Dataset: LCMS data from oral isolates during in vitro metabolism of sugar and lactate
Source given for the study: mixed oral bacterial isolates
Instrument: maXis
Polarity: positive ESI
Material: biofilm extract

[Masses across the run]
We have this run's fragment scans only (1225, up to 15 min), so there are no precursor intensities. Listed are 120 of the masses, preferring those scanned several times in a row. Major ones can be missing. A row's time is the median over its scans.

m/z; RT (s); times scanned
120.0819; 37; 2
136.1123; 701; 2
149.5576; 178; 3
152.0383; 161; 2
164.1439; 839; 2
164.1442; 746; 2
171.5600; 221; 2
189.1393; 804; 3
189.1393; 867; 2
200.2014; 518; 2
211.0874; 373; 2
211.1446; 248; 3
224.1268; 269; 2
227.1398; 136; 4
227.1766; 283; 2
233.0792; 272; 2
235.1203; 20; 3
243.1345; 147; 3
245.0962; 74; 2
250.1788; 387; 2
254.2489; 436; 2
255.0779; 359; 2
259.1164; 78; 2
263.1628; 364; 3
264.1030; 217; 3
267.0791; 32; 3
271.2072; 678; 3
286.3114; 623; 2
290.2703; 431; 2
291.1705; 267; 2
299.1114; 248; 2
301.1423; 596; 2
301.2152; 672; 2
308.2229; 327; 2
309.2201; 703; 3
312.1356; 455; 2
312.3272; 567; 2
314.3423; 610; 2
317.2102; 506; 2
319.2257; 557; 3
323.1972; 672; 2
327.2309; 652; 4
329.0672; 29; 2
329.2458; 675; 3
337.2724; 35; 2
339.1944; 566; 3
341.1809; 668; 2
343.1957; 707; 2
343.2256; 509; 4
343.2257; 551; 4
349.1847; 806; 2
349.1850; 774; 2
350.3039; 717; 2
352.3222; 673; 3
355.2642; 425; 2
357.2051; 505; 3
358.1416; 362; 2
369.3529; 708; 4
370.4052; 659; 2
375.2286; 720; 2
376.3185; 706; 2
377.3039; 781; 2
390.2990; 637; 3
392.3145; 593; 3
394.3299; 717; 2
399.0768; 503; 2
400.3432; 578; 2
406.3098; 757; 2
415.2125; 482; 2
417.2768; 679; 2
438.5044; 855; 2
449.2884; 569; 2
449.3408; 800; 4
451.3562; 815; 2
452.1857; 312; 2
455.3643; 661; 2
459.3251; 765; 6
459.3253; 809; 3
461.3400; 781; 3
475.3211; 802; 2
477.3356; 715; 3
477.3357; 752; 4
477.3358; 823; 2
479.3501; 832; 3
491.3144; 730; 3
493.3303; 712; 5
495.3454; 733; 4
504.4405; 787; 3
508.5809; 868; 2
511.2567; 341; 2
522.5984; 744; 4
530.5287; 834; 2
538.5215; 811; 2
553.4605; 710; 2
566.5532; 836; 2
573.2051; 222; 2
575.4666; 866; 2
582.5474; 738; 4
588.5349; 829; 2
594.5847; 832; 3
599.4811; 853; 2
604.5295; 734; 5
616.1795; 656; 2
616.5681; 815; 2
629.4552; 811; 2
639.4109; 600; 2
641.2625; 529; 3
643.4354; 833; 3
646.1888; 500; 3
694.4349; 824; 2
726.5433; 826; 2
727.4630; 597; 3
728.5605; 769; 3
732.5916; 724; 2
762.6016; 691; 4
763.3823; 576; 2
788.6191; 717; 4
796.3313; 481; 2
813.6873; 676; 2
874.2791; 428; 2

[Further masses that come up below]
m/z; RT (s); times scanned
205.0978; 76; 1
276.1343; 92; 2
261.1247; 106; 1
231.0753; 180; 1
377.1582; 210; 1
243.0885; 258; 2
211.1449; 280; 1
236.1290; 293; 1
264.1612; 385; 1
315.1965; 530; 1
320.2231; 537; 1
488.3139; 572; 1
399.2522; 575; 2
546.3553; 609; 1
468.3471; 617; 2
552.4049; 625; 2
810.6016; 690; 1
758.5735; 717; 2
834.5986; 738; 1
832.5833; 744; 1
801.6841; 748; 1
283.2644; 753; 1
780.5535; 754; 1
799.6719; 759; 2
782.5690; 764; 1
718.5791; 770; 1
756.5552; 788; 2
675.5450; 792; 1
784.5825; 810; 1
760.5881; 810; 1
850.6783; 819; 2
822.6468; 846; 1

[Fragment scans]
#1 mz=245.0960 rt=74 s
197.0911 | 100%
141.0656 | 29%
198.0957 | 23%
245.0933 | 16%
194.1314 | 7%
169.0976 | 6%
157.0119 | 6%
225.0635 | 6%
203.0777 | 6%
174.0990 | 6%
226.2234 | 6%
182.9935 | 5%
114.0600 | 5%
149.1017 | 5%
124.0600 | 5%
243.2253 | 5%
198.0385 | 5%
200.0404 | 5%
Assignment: Losses from the precursor: CH4S to 197.0911. Tentatively CSCCC1NC(=O)C2CC(O)CN2C1=O or a related isomer (C10H16N2O3S, [M+H]+). Class: Carboxylic acids and derivatives. This scan alone may not settle the call.

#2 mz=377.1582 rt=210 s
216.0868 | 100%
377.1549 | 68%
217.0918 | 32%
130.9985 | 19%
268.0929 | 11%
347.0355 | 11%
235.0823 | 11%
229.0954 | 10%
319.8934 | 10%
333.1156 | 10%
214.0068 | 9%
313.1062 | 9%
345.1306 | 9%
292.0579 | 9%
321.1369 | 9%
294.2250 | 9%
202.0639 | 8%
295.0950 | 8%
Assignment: [M+H]+ of C16H20N6O5; best candidate, uncertain: COC(=O)NC(CCc1c(C)nc2n(C)c3nc[nH]c3c(=O)n12)C(=O)OC. This scan alone may not settle the call.
Ranked candidates for C16H20N6O5 [M+H]+:
  COC(=O)NC(CCc1c(C)nc2n(C)c3nc[nH]c3c(=O)n12)C(=O)OC 0.62
  other 0.38

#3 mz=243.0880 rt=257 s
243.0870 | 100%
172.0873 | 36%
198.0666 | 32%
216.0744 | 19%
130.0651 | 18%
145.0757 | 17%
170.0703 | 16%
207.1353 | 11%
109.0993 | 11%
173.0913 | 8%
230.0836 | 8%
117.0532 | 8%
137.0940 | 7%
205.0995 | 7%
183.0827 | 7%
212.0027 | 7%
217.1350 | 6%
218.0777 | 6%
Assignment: Losses from the precursor: HCN to 216.0744, CH3NO to 198.0666. [M+H]+ of C12H10N4O2; best candidate, uncertain: lumichrome, Cc1cc2nc3[nH]c(=O)[nH]c(=O)c3nc2cc1C.

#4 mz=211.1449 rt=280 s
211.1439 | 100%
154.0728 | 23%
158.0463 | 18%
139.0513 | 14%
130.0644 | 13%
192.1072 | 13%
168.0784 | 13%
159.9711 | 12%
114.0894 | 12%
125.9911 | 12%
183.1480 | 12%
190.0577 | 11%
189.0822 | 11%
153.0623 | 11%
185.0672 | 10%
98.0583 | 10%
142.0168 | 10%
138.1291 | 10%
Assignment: Losses from the precursor: CO to 183.1480. Tentatively Cyclo(proline-leucine), CC(C)CC1NC(=O)C2CCCN2C1=O or a related isomer (C11H18N2O2, [M+H]+).

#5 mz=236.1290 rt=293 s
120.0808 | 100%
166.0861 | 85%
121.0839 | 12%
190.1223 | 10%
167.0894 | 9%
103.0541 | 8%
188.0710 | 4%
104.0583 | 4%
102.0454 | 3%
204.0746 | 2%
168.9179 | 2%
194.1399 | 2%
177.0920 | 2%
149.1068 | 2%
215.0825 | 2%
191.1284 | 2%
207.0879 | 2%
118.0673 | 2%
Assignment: Phe-C4:0, C13H17NO3, [M+H]+, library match (level 2). SMILES CCCC(=O)NC(Cc1ccccc1)C(=O)O Isomers are not excluded.

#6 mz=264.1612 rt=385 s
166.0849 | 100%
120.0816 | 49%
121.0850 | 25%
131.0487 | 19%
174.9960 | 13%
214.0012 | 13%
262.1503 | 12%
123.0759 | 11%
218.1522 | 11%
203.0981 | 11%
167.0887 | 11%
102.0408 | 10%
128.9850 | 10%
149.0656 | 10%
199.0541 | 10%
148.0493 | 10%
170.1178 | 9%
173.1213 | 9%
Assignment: Losses from the precursor: CH2O2 to 218.1522. Tentatively Phe-C6:0, CCCCCC(=O)NC(Cc1ccccc1)C(=O)O or a related isomer (C15H21NO3, [M+H]+). Class: Carboxylic acids and derivatives.
Ranked candidates for C15H21NO3 [M+H]+:
  Phe-C6:0, CCCCCC(=O)NC(Cc1ccccc1)C(=O)O 0.31
  2-(4-methylpentanoylamino)-3-phenylpropanoic acid, CC(C)CCC(=O)NC(Cc1ccccc1)C(=O)O 0.15
  other 0.54

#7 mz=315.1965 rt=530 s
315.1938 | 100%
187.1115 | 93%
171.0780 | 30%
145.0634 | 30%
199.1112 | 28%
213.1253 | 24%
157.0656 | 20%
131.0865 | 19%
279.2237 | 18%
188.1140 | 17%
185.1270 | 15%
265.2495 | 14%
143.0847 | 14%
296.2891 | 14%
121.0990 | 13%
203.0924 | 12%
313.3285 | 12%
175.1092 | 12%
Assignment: Tentatively CC(C)c1ccc2c(c1)C(=O)CC1C(C)(C(=O)O)CCCC21C or a related isomer (C20H26O3, [M+H]+).
Ranked candidates for C20H26O3 [M+H]+:
  CC(C)c1ccc2c(c1)C(=O)CC1C(C)(C(=O)O)CCCC21C 0.43
  other 0.57

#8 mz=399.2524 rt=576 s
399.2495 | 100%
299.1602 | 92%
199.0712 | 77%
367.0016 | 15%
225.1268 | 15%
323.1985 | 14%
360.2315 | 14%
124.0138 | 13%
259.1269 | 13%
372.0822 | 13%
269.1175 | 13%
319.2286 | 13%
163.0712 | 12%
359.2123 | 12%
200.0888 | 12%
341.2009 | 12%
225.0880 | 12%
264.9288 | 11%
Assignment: Tentatively Tri(butoxyethyl)phosphate, CCCCOCCOP(=O)(OCCOCCCC)OCCOCCCC or a related isomer (C18H39O7P, [M+H]+).

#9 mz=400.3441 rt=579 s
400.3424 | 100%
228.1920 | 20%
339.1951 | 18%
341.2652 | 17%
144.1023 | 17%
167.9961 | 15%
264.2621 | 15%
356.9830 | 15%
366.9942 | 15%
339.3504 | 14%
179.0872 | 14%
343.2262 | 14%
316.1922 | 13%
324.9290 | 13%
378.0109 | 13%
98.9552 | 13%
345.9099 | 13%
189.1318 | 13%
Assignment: Level 3: CAR 16:0 | C23H45NO4 | [M+H]+. Branching and the place of the chain on the backbone are not determined.

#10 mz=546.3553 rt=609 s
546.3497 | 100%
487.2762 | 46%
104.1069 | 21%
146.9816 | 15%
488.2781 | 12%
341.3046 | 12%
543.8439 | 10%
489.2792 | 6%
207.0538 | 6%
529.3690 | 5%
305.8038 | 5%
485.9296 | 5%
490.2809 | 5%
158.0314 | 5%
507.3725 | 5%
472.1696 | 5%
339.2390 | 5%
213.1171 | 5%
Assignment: Losses from the precursor: C3H9N to 487.2762. Tentatively the lipid LPC 18:0 (C26H54NO7P, [M+Na]+).

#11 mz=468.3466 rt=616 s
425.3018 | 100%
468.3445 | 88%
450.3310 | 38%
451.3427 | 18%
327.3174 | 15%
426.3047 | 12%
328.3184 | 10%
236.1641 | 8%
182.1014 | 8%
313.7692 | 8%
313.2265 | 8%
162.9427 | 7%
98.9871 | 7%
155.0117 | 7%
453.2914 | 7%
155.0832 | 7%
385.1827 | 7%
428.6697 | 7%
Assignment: Losses from the precursor: H2O to 450.3310. Probably LPE O-18:0, C23H50NO6P, as [M+H]+. This scan alone may not settle the call.

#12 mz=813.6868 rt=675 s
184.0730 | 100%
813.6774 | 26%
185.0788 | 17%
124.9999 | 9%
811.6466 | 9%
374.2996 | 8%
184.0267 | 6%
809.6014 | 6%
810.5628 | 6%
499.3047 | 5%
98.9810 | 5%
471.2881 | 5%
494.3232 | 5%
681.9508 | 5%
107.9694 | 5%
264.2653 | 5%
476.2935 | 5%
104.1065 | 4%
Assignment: sphingomyelin; SM 42:2;O2; C47H93N2O6P; [M+H]+. Only the total of carbons and double bonds is known.

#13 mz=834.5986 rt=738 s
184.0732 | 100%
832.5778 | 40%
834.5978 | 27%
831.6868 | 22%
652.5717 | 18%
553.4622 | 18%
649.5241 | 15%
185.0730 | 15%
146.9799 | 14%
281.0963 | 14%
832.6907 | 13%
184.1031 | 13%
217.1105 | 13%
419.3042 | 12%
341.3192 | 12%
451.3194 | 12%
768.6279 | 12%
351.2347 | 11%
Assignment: Tentatively the lipid PC 40:6 (C48H84NO8P, [M+H]+). This scan alone may not settle the call.

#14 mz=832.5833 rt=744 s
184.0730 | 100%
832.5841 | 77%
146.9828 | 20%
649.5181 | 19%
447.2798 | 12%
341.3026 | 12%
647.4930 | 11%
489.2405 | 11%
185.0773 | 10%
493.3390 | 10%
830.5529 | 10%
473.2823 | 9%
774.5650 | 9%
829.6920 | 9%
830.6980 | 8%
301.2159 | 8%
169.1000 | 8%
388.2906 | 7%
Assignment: Tentatively the lipid PC 40:7 (C48H82NO8P, [M+H]+).

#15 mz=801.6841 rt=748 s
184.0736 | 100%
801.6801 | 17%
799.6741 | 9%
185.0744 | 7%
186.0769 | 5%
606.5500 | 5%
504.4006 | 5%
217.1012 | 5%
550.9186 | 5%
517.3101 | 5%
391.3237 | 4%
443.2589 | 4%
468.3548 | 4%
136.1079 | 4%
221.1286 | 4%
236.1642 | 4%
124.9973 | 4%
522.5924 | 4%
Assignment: Lipid: SM 41:1;O2 (C46H93N2O6P, [M+H]+).

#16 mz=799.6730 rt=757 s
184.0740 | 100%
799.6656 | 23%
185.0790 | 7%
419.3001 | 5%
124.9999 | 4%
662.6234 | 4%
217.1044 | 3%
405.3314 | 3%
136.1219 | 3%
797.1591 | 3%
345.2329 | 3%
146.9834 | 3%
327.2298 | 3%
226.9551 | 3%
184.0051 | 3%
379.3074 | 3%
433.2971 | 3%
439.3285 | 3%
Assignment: Probably SM 41:2;O2, C46H91N2O6P, as [M+H]+.

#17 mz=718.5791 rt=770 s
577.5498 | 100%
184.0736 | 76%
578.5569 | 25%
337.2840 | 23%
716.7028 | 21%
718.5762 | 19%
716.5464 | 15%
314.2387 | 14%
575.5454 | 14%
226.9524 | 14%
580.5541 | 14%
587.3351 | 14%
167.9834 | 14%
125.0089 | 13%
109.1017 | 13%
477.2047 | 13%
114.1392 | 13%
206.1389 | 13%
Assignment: ether phosphatidylcholine; PC O-32:1; C40H80NO7P; [M+H]+.

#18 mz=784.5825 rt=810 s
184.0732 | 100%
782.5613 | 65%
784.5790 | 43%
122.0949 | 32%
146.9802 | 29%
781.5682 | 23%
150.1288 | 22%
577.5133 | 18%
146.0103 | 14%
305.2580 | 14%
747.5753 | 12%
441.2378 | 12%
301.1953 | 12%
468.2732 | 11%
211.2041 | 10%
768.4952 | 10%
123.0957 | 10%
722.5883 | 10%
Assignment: Tentatively the lipid PC 36:3 (C44H82NO8P, [M+H]+).

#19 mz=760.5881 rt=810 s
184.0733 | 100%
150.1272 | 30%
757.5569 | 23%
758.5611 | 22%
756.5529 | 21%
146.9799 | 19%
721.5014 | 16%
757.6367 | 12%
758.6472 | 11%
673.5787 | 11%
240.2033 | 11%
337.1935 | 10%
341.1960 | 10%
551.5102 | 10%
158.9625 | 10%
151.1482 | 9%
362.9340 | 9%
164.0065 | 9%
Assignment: Probably PC 34:1, C42H82NO8P, as [M+H]+.

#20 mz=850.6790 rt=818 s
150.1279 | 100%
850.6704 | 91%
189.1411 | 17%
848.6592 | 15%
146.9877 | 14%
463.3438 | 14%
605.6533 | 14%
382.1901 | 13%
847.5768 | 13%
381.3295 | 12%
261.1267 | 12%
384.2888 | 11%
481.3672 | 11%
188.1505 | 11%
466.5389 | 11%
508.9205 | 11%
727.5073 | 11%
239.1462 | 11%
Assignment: Probably HexCer 42:1;O3, C48H93NO9, as [M+Na]+. Another ion of the same compound would help confirm this.

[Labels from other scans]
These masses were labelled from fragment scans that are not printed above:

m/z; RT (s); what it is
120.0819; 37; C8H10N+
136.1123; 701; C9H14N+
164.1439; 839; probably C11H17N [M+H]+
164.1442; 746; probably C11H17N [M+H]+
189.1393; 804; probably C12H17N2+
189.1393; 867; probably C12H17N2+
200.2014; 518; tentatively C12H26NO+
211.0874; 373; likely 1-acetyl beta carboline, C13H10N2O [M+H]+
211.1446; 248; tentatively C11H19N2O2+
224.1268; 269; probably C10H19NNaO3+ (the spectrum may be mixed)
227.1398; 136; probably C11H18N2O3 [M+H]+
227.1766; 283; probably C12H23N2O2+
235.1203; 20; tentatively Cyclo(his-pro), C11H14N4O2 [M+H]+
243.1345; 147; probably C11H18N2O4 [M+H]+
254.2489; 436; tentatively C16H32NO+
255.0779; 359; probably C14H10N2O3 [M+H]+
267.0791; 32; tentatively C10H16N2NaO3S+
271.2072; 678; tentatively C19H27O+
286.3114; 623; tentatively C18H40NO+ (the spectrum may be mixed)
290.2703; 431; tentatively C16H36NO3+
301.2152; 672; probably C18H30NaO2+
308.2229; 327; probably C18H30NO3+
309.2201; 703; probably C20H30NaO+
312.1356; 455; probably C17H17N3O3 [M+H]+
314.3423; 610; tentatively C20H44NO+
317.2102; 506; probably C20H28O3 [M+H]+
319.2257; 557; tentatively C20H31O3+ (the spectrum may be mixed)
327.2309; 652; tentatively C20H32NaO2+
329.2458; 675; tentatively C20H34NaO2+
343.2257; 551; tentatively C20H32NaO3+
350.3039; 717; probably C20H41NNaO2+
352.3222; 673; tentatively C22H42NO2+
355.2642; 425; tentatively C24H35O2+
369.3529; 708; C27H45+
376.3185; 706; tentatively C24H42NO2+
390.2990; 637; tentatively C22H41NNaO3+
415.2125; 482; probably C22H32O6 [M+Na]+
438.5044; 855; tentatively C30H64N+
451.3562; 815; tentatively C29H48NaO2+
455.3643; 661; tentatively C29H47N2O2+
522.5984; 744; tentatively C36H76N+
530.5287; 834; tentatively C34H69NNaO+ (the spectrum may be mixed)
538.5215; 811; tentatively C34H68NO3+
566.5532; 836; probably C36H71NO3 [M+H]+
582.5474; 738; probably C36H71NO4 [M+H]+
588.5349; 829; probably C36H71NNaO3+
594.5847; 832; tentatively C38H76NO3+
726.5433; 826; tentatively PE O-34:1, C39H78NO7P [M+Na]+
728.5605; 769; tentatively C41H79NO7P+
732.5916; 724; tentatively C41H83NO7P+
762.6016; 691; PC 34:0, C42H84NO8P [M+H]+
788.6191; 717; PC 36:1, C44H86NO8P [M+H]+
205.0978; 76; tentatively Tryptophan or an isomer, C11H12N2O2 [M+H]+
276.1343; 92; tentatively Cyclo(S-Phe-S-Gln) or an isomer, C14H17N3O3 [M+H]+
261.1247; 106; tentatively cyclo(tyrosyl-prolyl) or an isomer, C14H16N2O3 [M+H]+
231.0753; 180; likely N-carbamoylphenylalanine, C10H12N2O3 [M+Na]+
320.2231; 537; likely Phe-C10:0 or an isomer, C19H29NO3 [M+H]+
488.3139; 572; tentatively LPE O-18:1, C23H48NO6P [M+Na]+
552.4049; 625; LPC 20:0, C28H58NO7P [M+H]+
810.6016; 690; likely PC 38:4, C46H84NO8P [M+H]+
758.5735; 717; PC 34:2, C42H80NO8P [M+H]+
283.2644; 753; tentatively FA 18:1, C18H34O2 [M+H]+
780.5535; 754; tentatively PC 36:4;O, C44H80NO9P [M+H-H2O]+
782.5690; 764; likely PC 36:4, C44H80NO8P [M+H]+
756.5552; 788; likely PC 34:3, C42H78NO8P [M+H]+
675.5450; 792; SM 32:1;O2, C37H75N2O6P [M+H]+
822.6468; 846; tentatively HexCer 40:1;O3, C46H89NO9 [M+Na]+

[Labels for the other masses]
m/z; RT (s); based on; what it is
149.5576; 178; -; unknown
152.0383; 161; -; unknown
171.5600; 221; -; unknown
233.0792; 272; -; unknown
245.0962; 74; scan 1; tentatively CSCCC1NC(=O)C2CC(O)CN2C1=O or an isomer, C10H16N2O3S [M+H]+
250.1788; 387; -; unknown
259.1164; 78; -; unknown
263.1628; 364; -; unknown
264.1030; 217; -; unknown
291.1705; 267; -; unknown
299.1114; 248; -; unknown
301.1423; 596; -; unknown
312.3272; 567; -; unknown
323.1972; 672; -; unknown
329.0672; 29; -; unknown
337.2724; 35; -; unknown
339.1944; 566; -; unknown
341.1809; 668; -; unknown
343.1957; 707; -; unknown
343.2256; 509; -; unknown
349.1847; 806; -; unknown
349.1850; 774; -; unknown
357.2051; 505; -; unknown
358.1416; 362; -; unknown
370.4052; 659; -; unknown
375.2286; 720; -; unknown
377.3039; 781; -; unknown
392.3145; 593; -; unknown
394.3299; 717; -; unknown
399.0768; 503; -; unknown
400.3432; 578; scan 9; CAR 16:0, C23H45NO4 [M+H]+
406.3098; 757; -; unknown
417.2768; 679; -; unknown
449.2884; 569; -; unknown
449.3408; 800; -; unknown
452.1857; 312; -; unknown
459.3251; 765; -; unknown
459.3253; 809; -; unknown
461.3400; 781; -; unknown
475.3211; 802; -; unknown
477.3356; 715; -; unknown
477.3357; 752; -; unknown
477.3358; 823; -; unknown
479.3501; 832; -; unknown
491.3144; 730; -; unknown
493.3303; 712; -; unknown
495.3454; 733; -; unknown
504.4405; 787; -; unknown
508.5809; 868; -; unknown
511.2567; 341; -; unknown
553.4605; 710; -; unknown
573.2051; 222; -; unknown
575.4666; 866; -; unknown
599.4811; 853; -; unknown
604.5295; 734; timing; probably [M+Na]+ of the molecule that gives 582.5474 (C36H71NO4)
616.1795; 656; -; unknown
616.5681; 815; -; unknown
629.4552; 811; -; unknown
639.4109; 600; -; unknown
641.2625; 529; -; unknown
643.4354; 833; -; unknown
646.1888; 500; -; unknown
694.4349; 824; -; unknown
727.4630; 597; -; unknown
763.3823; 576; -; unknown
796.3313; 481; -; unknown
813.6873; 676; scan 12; SM 42:2;O2, C47H93N2O6P [M+H]+
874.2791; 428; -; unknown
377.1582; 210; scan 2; tentatively COC(=O)NC(CCc1c(C)nc2n(C)c3nc[nH]c3c(=O)n12)C(=O)OC, C16H20N6O5 [M+H]+
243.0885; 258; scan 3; tentatively lumichrome, C12H10N4O2 [M+H]+
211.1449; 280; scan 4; tentatively Cyclo(proline-leucine) or an isomer, C11H18N2O2 [M+H]+
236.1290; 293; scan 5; putatively Phe-C4:0, C13H17NO3 [M+H]+
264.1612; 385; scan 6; tentatively Phe-C6:0 or an isomer, C15H21NO3 [M+H]+
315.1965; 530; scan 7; tentatively CC(C)c1ccc2c(c1)C(=O)CC1C(C)(C(=O)O)CCCC21C or an isomer, C20H26O3 [M+H]+
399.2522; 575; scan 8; tentatively Tri(butoxyethyl)phosphate or an isomer, C18H39O7P [M+H]+, usually a lab contaminant
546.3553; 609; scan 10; tentatively LPC 18:0, C26H54NO7P [M+Na]+
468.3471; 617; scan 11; likely LPE O-18:0, C23H50NO6P [M+H]+
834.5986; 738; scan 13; tentatively PC 40:6, C48H84NO8P [M+H]+
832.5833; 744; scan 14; tentatively PC 40:7, C48H82NO8P [M+H]+
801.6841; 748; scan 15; SM 41:1;O2, C46H93N2O6P [M+H]+
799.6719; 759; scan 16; likely SM 41:2;O2, C46H91N2O6P [M+H]+
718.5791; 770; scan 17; PC O-32:1, C40H80NO7P [M+H]+
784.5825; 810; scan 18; tentatively PC 36:3, C44H82NO8P [M+H]+
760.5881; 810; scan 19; likely PC 34:1, C42H82NO8P [M+H]+
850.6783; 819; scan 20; likely HexCer 42:1;O3, C48H93NO9 [M+Na]+

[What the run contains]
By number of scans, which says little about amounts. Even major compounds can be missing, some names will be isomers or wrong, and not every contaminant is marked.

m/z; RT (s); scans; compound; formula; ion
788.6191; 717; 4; PC 36:1; C44H86NO8P; [M+H]+
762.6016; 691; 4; PC 34:0; C42H84NO8P; [M+H]+
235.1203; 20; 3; tentatively Cyclo(his-pro); C11H14N4O2; [M+H]+
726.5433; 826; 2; tentatively PE O-34:1; C39H78NO7P; [M+Na]+
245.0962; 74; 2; tentatively CSCCC1NC(=O)C2CC(O)CN2C1=O or an isomer; C10H16N2O3S; [M+H]+
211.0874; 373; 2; likely 1-acetyl beta carboline; C13H10N2O; [M+H]+
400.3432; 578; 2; CAR 16:0; C23H45NO4; [M+H]+
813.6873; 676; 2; SM 42:2;O2; C47H93N2O6P; [M+H]+
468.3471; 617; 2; likely LPE O-18:0; C23H50NO6P; [M+H]+
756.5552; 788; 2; likely PC 34:3; C42H78NO8P; [M+H]+
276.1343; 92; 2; tentatively Cyclo(S-Phe-S-Gln) or an isomer; C14H17N3O3; [M+H]+
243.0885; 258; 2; tentatively lumichrome; C12H10N4O2; [M+H]+
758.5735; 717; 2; PC 34:2; C42H80NO8P; [M+H]+
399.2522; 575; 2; tentatively Tri(butoxyethyl)phosphate or an isomer, usually a lab contaminant; C18H39O7P; [M+H]+
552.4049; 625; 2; LPC 20:0; C28H58NO7P; [M+H]+
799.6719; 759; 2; likely SM 41:2;O2; C46H91N2O6P; [M+H]+
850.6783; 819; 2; likely HexCer 42:1;O3; C48H93NO9; [M+Na]+
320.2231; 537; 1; likely Phe-C10:0 or an isomer; C19H29NO3; [M+H]+
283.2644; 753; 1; tentatively FA 18:1; C18H34O2; [M+H]+
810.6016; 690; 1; likely PC 38:4; C46H84NO8P; [M+H]+
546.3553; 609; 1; tentatively LPC 18:0; C26H54NO7P; [M+Na]+
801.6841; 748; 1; SM 41:1;O2; C46H93N2O6P; [M+H]+
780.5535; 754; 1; tentatively PC 36:4;O; C44H80NO9P; [M+H-H2O]+
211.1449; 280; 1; tentatively Cyclo(proline-leucine) or an isomer; C11H18N2O2; [M+H]+
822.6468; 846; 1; tentatively HexCer 40:1;O3; C46H89NO9; [M+Na]+
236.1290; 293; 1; putatively Phe-C4:0; C13H17NO3; [M+H]+
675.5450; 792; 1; SM 32:1;O2; C37H75N2O6P; [M+H]+
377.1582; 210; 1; tentatively COC(=O)NC(CCc1c(C)nc2n(C)c3nc[nH]c3c(=O)n12)C(=O)OC; C16H20N6O5; [M+H]+
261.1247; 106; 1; tentatively cyclo(tyrosyl-prolyl) or an isomer; C14H16N2O3; [M+H]+
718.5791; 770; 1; PC O-32:1; C40H80NO7P; [M+H]+
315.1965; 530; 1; tentatively CC(C)c1ccc2c(c1)C(=O)CC1C(C)(C(=O)O)CCCC21C or an isomer; C20H26O3; [M+H]+
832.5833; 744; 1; tentatively PC 40:7; C48H82NO8P; [M+H]+
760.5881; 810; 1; likely PC 34:1; C42H82NO8P; [M+H]+
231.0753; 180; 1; likely N-carbamoylphenylalanine; C10H12N2O3; [M+Na]+
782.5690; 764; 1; likely PC 36:4; C44H80NO8P; [M+H]+
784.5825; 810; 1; tentatively PC 36:3; C44H82NO8P; [M+H]+
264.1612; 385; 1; tentatively Phe-C6:0 or an isomer; C15H21NO3; [M+H]+
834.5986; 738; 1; tentatively PC 40:6; C48H84NO8P; [M+H]+
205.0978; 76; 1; tentatively Tryptophan or an isomer; C11H12N2O2; [M+H]+
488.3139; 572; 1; tentatively LPE O-18:1; C23H48NO6P; [M+Na]+